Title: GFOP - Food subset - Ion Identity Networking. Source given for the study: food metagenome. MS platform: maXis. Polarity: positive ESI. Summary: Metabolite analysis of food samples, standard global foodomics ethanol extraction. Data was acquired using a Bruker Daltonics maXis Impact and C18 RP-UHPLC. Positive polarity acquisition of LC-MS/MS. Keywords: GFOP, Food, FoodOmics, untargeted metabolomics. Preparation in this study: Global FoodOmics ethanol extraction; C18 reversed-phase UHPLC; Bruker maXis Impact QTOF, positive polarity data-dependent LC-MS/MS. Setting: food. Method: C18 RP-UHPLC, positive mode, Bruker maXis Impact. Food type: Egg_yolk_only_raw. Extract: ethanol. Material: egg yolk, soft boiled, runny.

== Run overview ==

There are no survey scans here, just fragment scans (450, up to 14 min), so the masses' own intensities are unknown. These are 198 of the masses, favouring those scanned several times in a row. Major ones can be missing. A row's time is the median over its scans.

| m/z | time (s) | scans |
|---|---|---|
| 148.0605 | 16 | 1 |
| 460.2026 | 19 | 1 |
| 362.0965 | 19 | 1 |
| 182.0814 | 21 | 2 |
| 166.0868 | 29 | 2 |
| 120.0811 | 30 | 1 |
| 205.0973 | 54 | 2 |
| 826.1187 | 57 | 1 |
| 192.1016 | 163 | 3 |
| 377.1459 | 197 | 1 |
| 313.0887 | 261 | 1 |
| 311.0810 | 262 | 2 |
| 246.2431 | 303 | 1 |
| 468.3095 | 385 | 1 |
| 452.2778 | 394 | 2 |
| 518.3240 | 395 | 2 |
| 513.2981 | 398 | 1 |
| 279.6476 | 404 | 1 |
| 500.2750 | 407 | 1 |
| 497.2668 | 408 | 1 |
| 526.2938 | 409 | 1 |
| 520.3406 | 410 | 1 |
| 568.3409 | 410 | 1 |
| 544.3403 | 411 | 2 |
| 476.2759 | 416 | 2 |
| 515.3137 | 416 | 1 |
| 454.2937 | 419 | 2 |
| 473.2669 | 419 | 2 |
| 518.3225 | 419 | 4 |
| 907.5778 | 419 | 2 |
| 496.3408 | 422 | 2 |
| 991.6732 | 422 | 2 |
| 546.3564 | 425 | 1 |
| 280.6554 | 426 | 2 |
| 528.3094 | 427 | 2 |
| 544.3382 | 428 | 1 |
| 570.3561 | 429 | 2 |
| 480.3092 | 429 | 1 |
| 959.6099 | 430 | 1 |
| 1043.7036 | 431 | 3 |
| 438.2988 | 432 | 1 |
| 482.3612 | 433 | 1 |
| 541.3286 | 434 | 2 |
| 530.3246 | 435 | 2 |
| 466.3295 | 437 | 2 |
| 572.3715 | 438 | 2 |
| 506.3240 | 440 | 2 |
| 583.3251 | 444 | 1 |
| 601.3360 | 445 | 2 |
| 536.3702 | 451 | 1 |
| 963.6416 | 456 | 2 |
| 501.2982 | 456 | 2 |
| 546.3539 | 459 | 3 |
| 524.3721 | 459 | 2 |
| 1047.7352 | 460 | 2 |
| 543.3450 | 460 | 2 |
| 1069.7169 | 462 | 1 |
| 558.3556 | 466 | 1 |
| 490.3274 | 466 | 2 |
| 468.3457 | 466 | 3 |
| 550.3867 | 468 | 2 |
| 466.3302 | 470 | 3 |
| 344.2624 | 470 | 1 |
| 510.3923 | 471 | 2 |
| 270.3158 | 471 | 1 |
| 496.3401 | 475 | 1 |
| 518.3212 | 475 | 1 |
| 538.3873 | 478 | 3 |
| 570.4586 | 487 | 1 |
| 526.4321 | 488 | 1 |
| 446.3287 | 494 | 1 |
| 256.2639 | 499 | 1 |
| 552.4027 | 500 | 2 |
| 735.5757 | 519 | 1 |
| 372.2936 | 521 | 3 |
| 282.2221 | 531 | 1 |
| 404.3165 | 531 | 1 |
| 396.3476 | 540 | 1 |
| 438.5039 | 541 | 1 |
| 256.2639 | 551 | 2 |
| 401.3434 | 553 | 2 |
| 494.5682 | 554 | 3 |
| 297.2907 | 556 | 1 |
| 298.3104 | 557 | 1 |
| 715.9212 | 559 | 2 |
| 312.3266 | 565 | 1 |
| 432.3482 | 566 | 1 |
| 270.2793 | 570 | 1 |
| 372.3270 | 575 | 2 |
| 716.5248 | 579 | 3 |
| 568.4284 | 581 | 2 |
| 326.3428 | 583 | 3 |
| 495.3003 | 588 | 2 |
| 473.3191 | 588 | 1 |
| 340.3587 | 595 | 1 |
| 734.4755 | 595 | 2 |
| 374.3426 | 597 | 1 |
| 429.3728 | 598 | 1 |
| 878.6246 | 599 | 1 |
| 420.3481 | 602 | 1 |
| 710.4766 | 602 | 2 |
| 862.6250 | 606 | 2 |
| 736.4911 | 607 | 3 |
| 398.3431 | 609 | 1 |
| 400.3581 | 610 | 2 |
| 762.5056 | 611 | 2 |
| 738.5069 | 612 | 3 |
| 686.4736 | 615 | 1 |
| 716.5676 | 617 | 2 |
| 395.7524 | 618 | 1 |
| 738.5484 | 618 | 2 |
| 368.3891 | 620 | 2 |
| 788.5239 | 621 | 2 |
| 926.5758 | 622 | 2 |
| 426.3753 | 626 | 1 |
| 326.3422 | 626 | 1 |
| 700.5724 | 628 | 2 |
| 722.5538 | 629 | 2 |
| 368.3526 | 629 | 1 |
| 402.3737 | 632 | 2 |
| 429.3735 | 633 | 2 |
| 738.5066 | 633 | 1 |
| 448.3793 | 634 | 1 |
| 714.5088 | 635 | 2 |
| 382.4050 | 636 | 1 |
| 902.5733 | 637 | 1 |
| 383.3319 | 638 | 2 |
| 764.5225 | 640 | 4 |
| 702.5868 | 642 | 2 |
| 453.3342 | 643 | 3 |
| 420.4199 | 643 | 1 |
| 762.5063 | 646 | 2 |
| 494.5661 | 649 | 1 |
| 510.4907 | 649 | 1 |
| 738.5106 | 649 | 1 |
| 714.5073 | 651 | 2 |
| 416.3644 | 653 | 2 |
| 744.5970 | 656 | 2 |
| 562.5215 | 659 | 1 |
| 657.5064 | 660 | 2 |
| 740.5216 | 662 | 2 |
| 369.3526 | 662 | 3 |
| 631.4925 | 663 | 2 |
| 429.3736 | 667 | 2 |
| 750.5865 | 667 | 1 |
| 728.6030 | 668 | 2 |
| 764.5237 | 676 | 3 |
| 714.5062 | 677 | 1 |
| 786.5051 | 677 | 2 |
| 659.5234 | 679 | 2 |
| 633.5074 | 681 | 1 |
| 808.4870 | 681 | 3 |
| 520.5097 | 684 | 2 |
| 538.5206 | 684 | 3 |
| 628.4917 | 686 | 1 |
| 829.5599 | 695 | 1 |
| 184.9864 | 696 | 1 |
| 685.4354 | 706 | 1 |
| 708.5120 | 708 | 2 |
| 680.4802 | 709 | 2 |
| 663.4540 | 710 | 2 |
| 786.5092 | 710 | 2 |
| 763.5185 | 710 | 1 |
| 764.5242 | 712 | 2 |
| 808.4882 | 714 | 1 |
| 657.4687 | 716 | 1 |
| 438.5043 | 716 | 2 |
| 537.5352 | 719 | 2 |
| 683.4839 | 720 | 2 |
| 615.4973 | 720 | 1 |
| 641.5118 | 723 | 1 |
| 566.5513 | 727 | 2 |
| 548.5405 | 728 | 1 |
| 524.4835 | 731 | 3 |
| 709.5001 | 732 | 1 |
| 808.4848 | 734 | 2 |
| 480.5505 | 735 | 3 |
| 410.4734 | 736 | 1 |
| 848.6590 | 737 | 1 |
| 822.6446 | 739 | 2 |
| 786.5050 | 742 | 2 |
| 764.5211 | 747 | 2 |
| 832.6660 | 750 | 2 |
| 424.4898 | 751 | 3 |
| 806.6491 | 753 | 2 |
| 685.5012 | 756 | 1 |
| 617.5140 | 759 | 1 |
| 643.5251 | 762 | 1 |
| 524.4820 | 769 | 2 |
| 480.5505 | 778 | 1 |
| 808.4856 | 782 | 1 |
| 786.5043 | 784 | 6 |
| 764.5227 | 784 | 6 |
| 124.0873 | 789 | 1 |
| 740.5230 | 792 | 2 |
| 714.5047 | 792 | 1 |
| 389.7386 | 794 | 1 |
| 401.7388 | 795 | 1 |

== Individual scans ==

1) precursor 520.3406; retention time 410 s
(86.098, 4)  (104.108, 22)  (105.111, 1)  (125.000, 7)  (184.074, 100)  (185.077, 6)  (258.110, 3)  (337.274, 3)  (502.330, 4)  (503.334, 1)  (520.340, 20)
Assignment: lysophosphatidylcholine; LPC 18:2; C26H50NO7P; [M+H]+.
Fragment ions:
- 104.108 C5H14NO+
- 125.000 C2H6O4P+
- 184.074 C5H15NO4P+
- 502.330 C26H49NO6P+ (H2O lost)
- 520.340 C26H51NO7P+ precursor

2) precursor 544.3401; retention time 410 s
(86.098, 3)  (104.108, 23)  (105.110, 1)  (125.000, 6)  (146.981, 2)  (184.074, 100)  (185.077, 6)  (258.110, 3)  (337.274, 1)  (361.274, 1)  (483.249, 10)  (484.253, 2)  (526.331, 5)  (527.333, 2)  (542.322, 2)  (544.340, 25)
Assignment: Fragments are those of a lysophosphatidylcholine. Mass fits LPC 20:4, C28H50NO7P, as [M+H]+.
Fragment ions:
- 104.108 C5H14NO+
- 125.000 C2H6O4P+
- 184.074 C5H15NO4P+
- 526.331 C28H49NO6P+ (H2O lost)
- 544.340 C28H51NO7P+ precursor

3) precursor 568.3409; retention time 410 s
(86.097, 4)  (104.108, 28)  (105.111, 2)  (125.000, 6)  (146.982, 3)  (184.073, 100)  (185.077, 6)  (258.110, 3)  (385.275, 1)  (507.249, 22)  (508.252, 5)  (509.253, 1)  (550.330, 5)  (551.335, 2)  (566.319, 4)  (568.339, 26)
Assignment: Probably LPC 22:6, C30H50NO7P, as [M+H]+.
Fragment ions:
- 86.097 C5H12N+
- 104.108 C5H14NO+
- 125.000 C2H6O4P+
- 184.073 C5H15NO4P+
- 550.330 C30H49NO6P+ (H2O lost)
- 568.339 C30H51NO7P+ precursor

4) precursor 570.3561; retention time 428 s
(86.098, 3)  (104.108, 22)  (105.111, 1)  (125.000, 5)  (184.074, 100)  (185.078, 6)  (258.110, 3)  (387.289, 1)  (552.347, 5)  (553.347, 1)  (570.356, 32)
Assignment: LPC 22:5, C30H52NO7P, [M+H]+; lysophosphatidylcholine by its class-specific fragments.
Fragment ions:
- 104.108 C5H14NO+
- 125.000 C2H6O4P+
- 184.074 C5H15NO4P+
- 552.347 C30H51NO6P+ (H2O lost)
- 570.356 C30H53NO7P+ precursor

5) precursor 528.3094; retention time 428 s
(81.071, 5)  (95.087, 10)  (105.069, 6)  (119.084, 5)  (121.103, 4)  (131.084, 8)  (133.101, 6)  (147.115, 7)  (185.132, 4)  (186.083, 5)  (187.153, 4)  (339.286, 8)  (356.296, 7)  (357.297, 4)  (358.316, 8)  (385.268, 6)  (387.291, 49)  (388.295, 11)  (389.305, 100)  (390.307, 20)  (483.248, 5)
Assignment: LPE 22:5, C27H46NO7P, [M+H]+; lysophosphatidylethanolamine by its class-specific fragments.
Fragment ions:
- 81.071 C6H9+
- 105.069 C8H9+
- 133.101 C10H13+
- 356.296 C24H38NO+
- 387.291 C25H39O3+
- 389.305 C25H41O3+

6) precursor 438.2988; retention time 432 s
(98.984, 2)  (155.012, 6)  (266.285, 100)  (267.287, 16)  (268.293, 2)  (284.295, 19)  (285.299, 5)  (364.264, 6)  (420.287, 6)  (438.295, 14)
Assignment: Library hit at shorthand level: LPE O-16:1 | C21H44NO6P | [M+H]+. (ether lysophosphatidylethanolamine).
Fragment ions:
- 98.984 H4O4P+
- 266.285 C18H36N+
- 284.295 C18H38NO+
- 420.287 C21H43NO5P+ (H2O lost)
- 438.295 C21H45NO6P+ precursor

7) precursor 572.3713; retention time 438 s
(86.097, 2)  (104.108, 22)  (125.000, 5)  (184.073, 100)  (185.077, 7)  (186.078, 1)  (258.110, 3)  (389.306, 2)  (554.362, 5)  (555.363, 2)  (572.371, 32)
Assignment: [M+H]+ of LPC 22:4, C30H54NO7P (rule-based lipid annotation).
Fragment ions:
- 104.108 C5H14NO+
- 125.000 C2H6O4P+
- 184.073 C5H15NO4P+
- 554.362 C30H53NO6P+ (H2O lost)
- 572.371 C30H55NO7P+ precursor

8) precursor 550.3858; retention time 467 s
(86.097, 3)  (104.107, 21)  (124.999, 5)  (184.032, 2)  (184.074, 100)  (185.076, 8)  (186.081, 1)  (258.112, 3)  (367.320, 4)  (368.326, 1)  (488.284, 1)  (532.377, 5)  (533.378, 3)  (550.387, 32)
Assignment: LPC 20:1, C28H56NO7P, [M+H]+; lysophosphatidylcholine by its class-specific fragments.
Fragment ions:
- 104.107 C5H14NO+
- 184.074 C5H15NO4P+
- 367.320 C23H43O3+
- 532.377 C28H55NO6P+ (H2O lost)
- 550.387 C28H57NO7P+ precursor

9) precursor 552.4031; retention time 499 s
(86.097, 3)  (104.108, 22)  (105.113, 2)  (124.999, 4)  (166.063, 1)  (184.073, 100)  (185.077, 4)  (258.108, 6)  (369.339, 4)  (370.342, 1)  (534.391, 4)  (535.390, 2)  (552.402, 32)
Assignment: lysophosphatidylcholine; LPC 20:0; C28H58NO7P; [M+H]+.
Fragment ions:
- 104.108 C5H14NO+
- 124.999 C2H6O4P+
- 184.073 C5H15NO4P+
- 534.391 C28H57NO6P+ (H2O lost)
- 552.402 C28H59NO7P+ precursor

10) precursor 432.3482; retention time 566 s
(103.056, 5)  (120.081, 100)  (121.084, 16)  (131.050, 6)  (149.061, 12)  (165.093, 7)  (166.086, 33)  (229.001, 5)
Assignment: Level 2: C27H45NO3 | [M+H]+ | CCCCCCCCCCCCCCCCCC(=O)NC(Cc1ccccc1)C(=O)O The spectrum does not place double bonds or branches.
Fragment ions:
- 120.081 C8H10N+
- 131.050 C9H7O+
- 166.086 C9H12NO2+

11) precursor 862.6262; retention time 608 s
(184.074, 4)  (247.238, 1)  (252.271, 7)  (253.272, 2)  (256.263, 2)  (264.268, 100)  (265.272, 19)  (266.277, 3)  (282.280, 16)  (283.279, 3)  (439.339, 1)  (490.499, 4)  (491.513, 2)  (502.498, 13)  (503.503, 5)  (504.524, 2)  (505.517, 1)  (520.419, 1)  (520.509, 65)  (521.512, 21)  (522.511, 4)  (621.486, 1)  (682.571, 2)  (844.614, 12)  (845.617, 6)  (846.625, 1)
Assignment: Lipid Hex2Cer 18:1;O2/16:0 (C46H87NO13, [M+H]+), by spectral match. Class: dihexosylceramide.
Fragment ions:
- 264.268 C18H34N+
- 282.280 C18H36NO+
- 490.499 C33H64NO+
- 502.498 C34H64NO+
- 520.509 C34H66NO2+
- 844.614 C46H86NO12+ (H2O lost)

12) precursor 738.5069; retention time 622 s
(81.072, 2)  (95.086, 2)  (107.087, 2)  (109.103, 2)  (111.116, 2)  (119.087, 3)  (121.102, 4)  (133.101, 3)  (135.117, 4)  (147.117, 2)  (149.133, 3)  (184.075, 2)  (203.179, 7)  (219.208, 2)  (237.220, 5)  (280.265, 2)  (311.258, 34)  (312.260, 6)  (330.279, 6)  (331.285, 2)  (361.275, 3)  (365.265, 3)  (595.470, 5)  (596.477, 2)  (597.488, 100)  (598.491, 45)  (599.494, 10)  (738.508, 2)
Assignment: phosphatidylethanolamine; PE 36:5; C41H72NO8P; [M+H]+.
Fragment ions:
- 121.102 C9H13+
- 135.117 C10H15+
- 203.179 C15H23+
- 311.258 C19H35O3+
- 330.279 C22H36NO+
- 595.470 C32H68O7P+
- 597.488 C39H65O4+
- 738.508 C41H73NO8P+ precursor

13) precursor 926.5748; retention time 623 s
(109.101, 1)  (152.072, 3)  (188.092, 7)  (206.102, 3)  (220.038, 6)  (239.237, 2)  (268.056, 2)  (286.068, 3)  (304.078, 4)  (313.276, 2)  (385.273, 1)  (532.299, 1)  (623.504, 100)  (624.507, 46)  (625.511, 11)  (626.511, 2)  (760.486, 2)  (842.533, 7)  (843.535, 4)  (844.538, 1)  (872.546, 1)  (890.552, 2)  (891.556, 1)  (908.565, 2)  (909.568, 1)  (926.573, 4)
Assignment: Tentatively CCC=CCC=CCC=CCC=CCC=CCC=CCCC(=O)OC(COC(=O)CCCCCCCCCCCCCCC)COP(=O)(O)OCCNCC1(O)OCC(O)C(O)C1O or a related isomer (C49H84NO13P, [M+H]+). Likely class: Glycerophospholipids.
Fragment ions:
- 188.092 C8H14NO4+
- 220.038 C7H11NO5P+
- 842.533 C48H77NO9P+
- 926.573 C49H85NO13P+ precursor

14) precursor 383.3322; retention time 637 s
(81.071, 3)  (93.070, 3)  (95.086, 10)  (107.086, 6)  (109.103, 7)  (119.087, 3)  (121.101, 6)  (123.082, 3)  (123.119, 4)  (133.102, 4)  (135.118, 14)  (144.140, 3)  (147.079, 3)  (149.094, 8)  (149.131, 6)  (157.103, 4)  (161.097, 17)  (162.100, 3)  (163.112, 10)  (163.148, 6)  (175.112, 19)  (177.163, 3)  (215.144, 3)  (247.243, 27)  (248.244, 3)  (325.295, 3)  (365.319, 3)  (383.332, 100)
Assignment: Tentatively CC(C)CCCC(C)C1CCC2C3=CC=C4CC(=O)CCC4(C)C3CCC21C (C27H42O, [M+H]+). Likely class: Steroids and steroid derivatives.
Candidates for C27H42O [M+H]+, with the chance of each:
- 65% CC(C)CCCC(C)C1CCC2C3=CC=C4CC(=O)CCC4(C)C3CCC21C
- 10% 3,5-cholestadien-7-one, CC(C)CCCC(C)C1CCC2C3C(=O)C=C4C=CCCC4(C)C3CCC12C
- 25% none of these
Fragment ions:
- 81.071 C6H9+
- 93.070 C7H9+
- 95.086 C7H11+
- 107.086 C8H11+
- 121.101 C9H13+
- 133.102 C10H13+
- 135.118 C10H15+
- 161.097 C11H13O+
- 163.112 C11H15O+
- 163.148 C12H19+
- 175.112 C12H15O+
- 177.163 C13H21+
- 247.243 C18H31+
- 383.332 C27H43O+ precursor

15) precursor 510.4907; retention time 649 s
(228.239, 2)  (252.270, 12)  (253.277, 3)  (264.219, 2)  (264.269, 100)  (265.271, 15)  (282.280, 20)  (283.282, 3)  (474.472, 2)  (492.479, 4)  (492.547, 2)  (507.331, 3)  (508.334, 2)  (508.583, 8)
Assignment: ceramide; Cer 18:1;O2/14:0; C32H63NO3; [M+H]+.
Fragment ions:
- 252.270 C17H34N+
- 264.269 C18H34N+
- 282.280 C18H36NO+

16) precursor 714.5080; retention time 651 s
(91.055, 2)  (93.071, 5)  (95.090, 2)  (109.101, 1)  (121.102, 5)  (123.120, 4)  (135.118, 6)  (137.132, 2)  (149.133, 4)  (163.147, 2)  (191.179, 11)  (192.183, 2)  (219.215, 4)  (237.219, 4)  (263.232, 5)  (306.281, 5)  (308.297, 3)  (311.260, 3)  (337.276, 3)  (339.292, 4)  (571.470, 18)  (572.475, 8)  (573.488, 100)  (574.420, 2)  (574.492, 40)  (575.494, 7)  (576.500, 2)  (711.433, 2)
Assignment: Fragments are those of a phosphatidylethanolamine. Mass fits PE 34:3, C39H72NO8P, as [M+H]+.
Fragment ions:
- 93.071 C7H9+
- 135.118 C10H15+
- 149.133 C11H17+
- 191.179 C14H23+
- 306.281 C20H36NO+
- 573.488 C37H65O4+

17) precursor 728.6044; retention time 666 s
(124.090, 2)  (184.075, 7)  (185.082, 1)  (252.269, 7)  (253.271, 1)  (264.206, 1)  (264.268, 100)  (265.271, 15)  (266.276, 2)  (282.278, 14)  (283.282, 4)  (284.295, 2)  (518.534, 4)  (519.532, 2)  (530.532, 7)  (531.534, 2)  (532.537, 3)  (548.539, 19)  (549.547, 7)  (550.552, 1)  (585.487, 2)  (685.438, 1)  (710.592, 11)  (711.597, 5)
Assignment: HexCer 18:1;O2/18:0, C42H81NO8, [M+H]+; hexosylceramide by its class-specific fragments. Double-bond positions are not determined.
Fragment ions:
- 252.269 C17H34N+
- 264.268 C18H34N+
- 530.532 C36H68NO+
- 548.539 C36H70NO2+
- 710.592 C42H80NO7+ (H2O lost)

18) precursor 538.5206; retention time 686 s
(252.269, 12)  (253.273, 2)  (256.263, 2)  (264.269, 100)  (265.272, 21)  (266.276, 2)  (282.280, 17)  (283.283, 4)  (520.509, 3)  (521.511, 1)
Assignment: Cer 18:1;O2/16:0, C34H67NO3, [M+H]+; ceramide by its class-specific fragments. Double-bond positions are not determined.
Fragment ions:
- 252.269 C17H34N+
- 264.269 C18H34N+
- 282.280 C18H36NO+

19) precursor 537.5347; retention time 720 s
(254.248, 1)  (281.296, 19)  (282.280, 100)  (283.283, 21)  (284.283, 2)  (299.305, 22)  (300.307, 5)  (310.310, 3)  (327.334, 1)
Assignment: Tentatively N-[2-(hexadecanoylamino)ethyl]hexadecanamide, CCCCCCCCCCCCCCCC(=O)NCCNC(=O)CCCCCCCCCCCCCCC or a related isomer (C34H68N2O2, [M+H]+). Likely class: Fatty Acyls.
Fragment ions:
- 281.296 C18H37N2+
- 282.280 C18H36NO+

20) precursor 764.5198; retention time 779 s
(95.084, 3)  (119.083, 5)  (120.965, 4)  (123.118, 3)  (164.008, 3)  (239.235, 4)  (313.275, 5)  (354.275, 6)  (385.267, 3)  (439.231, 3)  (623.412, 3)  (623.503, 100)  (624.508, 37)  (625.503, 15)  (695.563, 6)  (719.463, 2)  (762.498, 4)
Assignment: Fragments are those of a phosphatidylethanolamine. Mass fits PE 38:6, C43H74NO8P, as [M+H]+.
Fragment ions:
- 313.275 C19H37O3+
- 623.503 C41H67O4+

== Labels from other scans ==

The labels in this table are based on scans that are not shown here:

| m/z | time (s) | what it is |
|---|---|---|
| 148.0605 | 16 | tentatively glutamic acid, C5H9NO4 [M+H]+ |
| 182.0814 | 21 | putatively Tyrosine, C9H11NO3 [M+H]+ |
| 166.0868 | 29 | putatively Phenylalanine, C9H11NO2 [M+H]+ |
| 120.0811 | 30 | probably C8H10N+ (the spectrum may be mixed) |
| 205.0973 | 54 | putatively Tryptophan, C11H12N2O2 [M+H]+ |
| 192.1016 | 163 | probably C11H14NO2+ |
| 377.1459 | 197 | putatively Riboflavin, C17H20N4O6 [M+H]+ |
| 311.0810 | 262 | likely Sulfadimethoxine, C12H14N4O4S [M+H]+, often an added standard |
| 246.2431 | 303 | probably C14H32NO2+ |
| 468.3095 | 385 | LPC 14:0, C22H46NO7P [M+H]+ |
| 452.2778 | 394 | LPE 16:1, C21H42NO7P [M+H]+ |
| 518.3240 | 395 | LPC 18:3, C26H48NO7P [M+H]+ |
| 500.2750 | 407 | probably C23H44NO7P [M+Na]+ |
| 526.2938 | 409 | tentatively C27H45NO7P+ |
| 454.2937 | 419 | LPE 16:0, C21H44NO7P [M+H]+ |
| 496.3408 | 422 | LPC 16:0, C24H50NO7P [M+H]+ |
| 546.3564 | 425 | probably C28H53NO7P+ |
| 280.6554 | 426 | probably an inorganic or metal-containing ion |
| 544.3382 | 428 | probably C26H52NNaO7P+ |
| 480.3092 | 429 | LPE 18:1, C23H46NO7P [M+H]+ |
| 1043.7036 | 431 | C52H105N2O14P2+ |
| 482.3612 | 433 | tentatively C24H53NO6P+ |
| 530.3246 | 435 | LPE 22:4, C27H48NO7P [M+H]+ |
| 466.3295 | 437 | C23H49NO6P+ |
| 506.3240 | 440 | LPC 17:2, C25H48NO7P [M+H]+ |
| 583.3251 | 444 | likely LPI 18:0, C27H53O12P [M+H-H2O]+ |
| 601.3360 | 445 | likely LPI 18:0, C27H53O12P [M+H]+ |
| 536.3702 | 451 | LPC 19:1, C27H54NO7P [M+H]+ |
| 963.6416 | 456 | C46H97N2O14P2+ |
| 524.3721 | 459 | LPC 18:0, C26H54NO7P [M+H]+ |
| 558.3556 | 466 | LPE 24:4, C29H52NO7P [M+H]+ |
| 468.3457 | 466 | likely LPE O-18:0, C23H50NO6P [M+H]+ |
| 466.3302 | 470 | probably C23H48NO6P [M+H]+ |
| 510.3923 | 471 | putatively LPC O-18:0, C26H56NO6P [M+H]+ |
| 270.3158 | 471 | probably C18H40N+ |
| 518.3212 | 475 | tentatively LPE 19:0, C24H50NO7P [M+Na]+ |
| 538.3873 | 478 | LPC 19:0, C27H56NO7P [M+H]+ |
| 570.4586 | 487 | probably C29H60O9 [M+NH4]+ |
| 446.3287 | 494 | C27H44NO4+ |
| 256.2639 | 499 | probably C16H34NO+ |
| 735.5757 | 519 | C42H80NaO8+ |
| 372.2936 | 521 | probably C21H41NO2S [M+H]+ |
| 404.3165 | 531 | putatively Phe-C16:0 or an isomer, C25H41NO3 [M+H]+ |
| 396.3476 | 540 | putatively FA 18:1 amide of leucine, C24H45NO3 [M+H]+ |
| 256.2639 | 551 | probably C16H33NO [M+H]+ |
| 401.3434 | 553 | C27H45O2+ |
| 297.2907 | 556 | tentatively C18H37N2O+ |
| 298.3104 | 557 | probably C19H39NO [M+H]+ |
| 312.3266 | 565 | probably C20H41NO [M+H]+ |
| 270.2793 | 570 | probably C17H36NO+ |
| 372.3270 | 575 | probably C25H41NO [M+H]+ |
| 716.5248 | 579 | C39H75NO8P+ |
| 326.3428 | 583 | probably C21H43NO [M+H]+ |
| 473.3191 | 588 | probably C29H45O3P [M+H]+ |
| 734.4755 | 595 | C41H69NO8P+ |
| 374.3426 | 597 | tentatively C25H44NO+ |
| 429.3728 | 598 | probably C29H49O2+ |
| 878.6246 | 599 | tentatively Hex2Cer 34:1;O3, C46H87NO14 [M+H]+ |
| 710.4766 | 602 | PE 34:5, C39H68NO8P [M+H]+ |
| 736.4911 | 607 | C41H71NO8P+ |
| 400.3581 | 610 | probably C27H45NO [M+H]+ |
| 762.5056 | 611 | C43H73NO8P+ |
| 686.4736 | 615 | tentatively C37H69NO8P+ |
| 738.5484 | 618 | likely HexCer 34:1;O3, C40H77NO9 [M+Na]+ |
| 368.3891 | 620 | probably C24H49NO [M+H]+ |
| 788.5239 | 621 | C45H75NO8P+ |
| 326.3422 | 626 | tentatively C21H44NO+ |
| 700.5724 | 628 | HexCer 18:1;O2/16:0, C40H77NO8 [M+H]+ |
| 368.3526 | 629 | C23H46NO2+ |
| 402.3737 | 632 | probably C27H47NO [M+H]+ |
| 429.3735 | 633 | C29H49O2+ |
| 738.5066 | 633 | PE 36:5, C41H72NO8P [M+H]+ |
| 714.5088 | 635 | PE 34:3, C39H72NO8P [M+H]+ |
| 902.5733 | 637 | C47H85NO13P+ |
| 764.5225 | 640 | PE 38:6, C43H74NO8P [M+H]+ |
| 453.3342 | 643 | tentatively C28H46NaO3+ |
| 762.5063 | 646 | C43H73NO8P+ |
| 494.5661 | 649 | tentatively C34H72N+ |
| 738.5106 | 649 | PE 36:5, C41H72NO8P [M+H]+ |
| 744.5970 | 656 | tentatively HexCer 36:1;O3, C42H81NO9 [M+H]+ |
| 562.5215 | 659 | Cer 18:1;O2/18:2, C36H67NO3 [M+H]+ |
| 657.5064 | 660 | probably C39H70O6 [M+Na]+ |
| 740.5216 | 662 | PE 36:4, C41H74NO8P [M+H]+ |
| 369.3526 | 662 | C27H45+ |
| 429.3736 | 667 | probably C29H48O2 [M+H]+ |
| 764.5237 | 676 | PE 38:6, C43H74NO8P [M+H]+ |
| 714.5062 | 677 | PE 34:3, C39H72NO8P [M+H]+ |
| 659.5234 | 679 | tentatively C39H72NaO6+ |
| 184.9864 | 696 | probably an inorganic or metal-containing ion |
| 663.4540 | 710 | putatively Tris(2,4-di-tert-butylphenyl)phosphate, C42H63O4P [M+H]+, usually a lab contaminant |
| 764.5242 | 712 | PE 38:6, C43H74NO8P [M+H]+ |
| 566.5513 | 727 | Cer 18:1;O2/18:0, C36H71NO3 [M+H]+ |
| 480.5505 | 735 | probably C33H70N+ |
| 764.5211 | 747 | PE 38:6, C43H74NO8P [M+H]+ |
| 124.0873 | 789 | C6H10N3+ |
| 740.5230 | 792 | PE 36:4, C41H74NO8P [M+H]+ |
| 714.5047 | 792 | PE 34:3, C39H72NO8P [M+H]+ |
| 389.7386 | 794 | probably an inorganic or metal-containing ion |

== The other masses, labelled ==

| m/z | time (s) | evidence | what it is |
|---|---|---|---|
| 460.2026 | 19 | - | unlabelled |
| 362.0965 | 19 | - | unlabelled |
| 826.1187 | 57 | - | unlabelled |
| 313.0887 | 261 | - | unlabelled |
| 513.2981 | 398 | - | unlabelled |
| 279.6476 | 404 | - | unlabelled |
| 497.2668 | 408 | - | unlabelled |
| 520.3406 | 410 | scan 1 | LPC 18:2, C26H50NO7P [M+H]+ |
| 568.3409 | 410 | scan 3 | likely LPC 22:6, C30H50NO7P [M+H]+ |
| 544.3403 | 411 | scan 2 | LPC 20:4, C28H50NO7P [M+H]+ |
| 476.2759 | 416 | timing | probably [M+Na]+ of the molecule that gives 454.2937 (LPE 16:0) |
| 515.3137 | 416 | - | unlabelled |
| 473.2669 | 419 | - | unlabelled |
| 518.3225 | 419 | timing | probably [M+Na]+ of the molecule that gives 496.3408 (LPC 16:0) |
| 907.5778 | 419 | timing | probably [2M+H]+ of the molecule that gives 454.2937 (LPE 16:0) |
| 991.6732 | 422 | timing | probably [2M+H]+ of the molecule that gives 496.3408 (LPC 16:0) |
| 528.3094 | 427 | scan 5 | LPE 22:5, C27H46NO7P [M+H]+ |
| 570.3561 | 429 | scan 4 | LPC 22:5, C30H52NO7P [M+H]+ |
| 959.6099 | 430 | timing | probably [2M+H]+ of the molecule that gives 480.3092 (LPE 18:1) |
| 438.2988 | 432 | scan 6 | putatively LPE O-16:1, C21H44NO6P [M+H]+ |
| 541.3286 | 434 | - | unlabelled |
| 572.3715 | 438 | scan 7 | LPC 22:4, C30H54NO7P [M+H]+ |
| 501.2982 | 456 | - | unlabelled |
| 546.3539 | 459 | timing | probably [M+Na]+ of the molecule that gives 524.3721 (LPC 18:0) |
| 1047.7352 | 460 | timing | probably [2M+H]+ of the molecule that gives 524.3721 (LPC 18:0) |
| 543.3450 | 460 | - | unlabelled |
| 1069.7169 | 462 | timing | probably [2M+Na]+ of the molecule that gives 524.3721 (LPC 18:0) |
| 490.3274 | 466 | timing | probably [M+Na]+ of the molecule that gives 468.3457 (likely LPE O-18:0) |
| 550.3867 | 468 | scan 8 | LPC 20:1, C28H56NO7P [M+H]+ |
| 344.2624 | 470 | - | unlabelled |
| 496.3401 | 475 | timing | probably [M+H]+ of the molecule that gives 518.3212 (tentatively LPE 19:0) |
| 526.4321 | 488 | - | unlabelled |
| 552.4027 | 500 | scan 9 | LPC 20:0, C28H58NO7P [M+H]+ |
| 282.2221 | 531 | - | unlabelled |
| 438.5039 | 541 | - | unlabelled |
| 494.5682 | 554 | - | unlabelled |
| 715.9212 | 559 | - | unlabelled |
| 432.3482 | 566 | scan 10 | putatively CCCCCCCCCCCCCCCCCC(=O)NC(Cc1ccccc1)C(=O)O or an isomer, C27H45NO3 [M+H]+ |
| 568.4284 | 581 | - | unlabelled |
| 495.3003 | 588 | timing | probably [M+Na]+ of the molecule that gives 473.3191 (C29H45O3P) |
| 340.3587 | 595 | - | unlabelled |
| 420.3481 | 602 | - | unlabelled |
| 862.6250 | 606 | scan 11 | putatively Hex2Cer 18:1;O2/16:0, C46H87NO13 [M+H]+ |
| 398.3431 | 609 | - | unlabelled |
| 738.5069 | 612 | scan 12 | PE 36:5, C41H72NO8P [M+H]+ |
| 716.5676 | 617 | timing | probably [M+H]+ of the molecule that gives 738.5484 (likely HexCer 34:1;O3) |
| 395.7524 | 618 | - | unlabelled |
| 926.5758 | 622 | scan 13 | tentatively CCC=CCC=CCC=CCC=CCC=CCC=CCCC(=O)OC(COC(=O)CCCCCCCCCCCCCCC)COP(=O)(O)OCCNCC1(O)OCC(O)C(O)C1O or an isomer, C49H84NO13P [M+H]+ |
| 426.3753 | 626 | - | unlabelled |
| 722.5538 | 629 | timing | probably [M+Na]+ of the molecule that gives 700.5724 (HexCer 18:1;O2/16:0) |
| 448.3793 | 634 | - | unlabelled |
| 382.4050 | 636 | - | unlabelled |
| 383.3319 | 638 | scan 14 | tentatively CC(C)CCCC(C)C1CCC2C3=CC=C4CC(=O)CCC4(C)C3CCC21C, C27H42O [M+H]+ |
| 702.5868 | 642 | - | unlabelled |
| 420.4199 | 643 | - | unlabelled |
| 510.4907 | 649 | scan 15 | Cer 18:1;O2/14:0, C32H63NO3 [M+H]+ |
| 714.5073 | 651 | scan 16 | PE 34:3, C39H72NO8P [M+H]+ |
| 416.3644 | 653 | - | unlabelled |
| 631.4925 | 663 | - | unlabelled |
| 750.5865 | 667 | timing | probably [M+Na]+ of the molecule that gives 728.6030 (HexCer 18:1;O2/18:0) |
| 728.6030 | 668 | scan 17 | HexCer 18:1;O2/18:0, C42H81NO8 [M+H]+ |
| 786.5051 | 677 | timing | probably [M+Na]+ of the molecule that gives 764.5237 (PE 38:6) |
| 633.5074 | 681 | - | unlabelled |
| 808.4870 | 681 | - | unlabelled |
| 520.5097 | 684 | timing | probably [M+H-H2O]+ of the molecule that gives 538.5206 (Cer 18:1;O2/16:0) |
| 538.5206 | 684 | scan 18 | Cer 18:1;O2/16:0, C34H67NO3 [M+H]+ |
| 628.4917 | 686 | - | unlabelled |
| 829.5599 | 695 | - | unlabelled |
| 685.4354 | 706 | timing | probably [M+Na]+ of the molecule that gives 663.4540 (putatively Tris(2,4-di-tert-butylphenyl)phosphate), usually a lab contaminant |
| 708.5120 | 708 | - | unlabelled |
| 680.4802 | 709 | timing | probably [M+NH4]+ of the molecule that gives 663.4540 (putatively Tris(2,4-di-tert-butylphenyl)phosphate), usually a lab contaminant |
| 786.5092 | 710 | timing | probably [M+Na]+ of the molecule that gives 764.5242 (PE 38:6) |
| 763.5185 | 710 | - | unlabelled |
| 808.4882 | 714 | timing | probably [M+2Na-H]+ of the molecule that gives 764.5242 (PE 38:6) |
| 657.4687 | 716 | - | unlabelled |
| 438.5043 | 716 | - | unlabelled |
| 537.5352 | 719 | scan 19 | tentatively N-[2-(hexadecanoylamino)ethyl]hexadecanamide or an isomer, C34H68N2O2 [M+H]+, usually a lab contaminant |
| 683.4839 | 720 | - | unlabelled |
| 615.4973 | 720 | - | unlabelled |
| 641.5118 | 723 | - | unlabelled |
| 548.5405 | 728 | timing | probably [M+H-H2O]+ of the molecule that gives 566.5513 (Cer 18:1;O2/18:0) |
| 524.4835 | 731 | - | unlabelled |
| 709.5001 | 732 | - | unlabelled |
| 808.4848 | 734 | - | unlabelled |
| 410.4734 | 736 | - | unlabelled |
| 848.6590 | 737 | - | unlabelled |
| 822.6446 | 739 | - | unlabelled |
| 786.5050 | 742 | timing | probably [M+Na]+ of the molecule that gives 764.5211 (PE 38:6) |
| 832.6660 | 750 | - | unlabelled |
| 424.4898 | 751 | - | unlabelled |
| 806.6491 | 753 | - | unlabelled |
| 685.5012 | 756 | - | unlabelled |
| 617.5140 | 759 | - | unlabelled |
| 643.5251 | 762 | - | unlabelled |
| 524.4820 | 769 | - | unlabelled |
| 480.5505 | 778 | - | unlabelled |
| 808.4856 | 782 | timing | probably [M+2Na-H]+ of the molecule that gives 764.5227 (PE 38:6) |
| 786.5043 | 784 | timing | probably [M+Na]+ of the molecule that gives 764.5227 (PE 38:6) |
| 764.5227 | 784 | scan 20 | PE 38:6, C43H74NO8P [M+H]+ |
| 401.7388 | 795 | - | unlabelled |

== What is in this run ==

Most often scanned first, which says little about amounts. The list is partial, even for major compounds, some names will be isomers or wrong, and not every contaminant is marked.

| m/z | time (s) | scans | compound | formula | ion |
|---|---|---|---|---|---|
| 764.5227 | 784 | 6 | PE 38:6 | C43H74NO8P | [M+H]+ |
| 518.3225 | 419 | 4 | LPC 16:0 | C24H50NO7P | probably [M+Na]+ |
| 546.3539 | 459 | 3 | LPC 18:0 | C26H54NO7P | probably [M+Na]+ |
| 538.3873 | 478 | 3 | LPC 19:0 | C27H56NO7P | [M+H]+ |
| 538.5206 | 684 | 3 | Cer 18:1;O2/16:0 | C34H67NO3 | [M+H]+ |
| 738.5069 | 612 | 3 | PE 36:5 | C41H72NO8P | [M+H]+ |
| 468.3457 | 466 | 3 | likely LPE O-18:0 | C23H50NO6P | [M+H]+ |
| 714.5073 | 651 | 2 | PE 34:3 | C39H72NO8P | [M+H]+ |
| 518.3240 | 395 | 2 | LPC 18:3 | C26H48NO7P | [M+H]+ |
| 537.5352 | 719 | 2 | tentatively N-[2-(hexadecanoylamino)ethyl]hexadecanamide or an isomer, usually a lab contaminant | C34H68N2O2 | [M+H]+ |
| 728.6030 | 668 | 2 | HexCer 18:1;O2/18:0 | C42H81NO8 | [M+H]+ |
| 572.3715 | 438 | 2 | LPC 22:4 | C30H54NO7P | [M+H]+ |
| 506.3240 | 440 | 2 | LPC 17:2 | C25H48NO7P | [M+H]+ |
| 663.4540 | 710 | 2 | putatively Tris(2,4-di-tert-butylphenyl)phosphate, usually a lab contaminant | C42H63O4P | [M+H]+ |
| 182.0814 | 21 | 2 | putatively Tyrosine | C9H11NO3 | [M+H]+ |
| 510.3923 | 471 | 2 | putatively LPC O-18:0 | C26H56NO6P | [M+H]+ |
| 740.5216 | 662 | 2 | PE 36:4 | C41H74NO8P | [M+H]+ |
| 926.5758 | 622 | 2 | tentatively CCC=CCC=CCC=CCC=CCC=CCC=CCCC(=O)OC(COC(=O)CCCCCCCCCCCCCCC)COP(=O)(O)OCCNCC1(O)OCC(O)C(O)C1O or an isomer | C49H84NO13P | [M+H]+ |
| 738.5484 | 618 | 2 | likely HexCer 34:1;O3 | C40H77NO9 | [M+Na]+ |
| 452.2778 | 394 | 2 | LPE 16:1 | C21H42NO7P | [M+H]+ |
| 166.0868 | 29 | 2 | putatively Phenylalanine | C9H11NO2 | [M+H]+ |
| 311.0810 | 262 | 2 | likely Sulfadimethoxine, often an added standard | C12H14N4O4S | [M+H]+ |
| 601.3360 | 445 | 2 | likely LPI 18:0 | C27H53O12P | [M+H]+ |
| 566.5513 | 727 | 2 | Cer 18:1;O2/18:0 | C36H71NO3 | [M+H]+ |
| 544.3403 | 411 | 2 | LPC 20:4 | C28H50NO7P | [M+H]+ |
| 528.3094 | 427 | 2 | LPE 22:5 | C27H46NO7P | [M+H]+ |
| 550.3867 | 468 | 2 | LPC 20:1 | C28H56NO7P | [M+H]+ |
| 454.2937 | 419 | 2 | LPE 16:0 | C21H44NO7P | [M+H]+ |
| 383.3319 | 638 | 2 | tentatively CC(C)CCCC(C)C1CCC2C3=CC=C4CC(=O)CCC4(C)C3CCC21C | C27H42O | [M+H]+ |
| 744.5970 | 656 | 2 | tentatively HexCer 36:1;O3 | C42H81NO9 | [M+H]+ |
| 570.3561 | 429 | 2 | LPC 22:5 | C30H52NO7P | [M+H]+ |
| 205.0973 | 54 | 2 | putatively Tryptophan | C11H12N2O2 | [M+H]+ |
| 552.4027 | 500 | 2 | LPC 20:0 | C28H58NO7P | [M+H]+ |
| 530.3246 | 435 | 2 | LPE 22:4 | C27H48NO7P | [M+H]+ |
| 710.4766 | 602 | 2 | PE 34:5 | C39H68NO8P | [M+H]+ |
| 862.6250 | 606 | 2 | putatively Hex2Cer 18:1;O2/16:0 | C46H87NO13 | [M+H]+ |
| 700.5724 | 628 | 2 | HexCer 18:1;O2/16:0 | C40H77NO8 | [M+H]+ |
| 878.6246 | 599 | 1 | tentatively Hex2Cer 34:1;O3 | C46H87NO14 | [M+H]+ |
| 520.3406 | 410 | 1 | LPC 18:2 | C26H50NO7P | [M+H]+ |
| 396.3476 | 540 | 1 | putatively FA 18:1 amide of leucine | C24H45NO3 | [M+H]+ |
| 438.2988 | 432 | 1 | putatively LPE O-16:1 | C21H44NO6P | [M+H]+ |
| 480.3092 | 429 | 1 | LPE 18:1 | C23H46NO7P | [M+H]+ |
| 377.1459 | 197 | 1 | putatively Riboflavin | C17H20N4O6 | [M+H]+ |
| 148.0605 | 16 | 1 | tentatively glutamic acid | C5H9NO4 | [M+H]+ |
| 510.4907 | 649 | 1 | Cer 18:1;O2/14:0 | C32H63NO3 | [M+H]+ |
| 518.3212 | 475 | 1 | tentatively LPE 19:0 | C24H50NO7P | [M+Na]+ |
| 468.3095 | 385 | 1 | LPC 14:0 | C22H46NO7P | [M+H]+ |
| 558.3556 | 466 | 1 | LPE 24:4 | C29H52NO7P | [M+H]+ |
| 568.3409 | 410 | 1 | likely LPC 22:6 | C30H50NO7P | [M+H]+ |
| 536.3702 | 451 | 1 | LPC 19:1 | C27H54NO7P | [M+H]+ |
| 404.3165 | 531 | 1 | putatively Phe-C16:0 or an isomer | C25H41NO3 | [M+H]+ |
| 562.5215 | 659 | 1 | Cer 18:1;O2/18:2 | C36H67NO3 | [M+H]+ |
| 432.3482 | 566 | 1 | putatively CCCCCCCCCCCCCCCCCC(=O)NC(Cc1ccccc1)C(=O)O or an isomer | C27H45NO3 | [M+H]+ |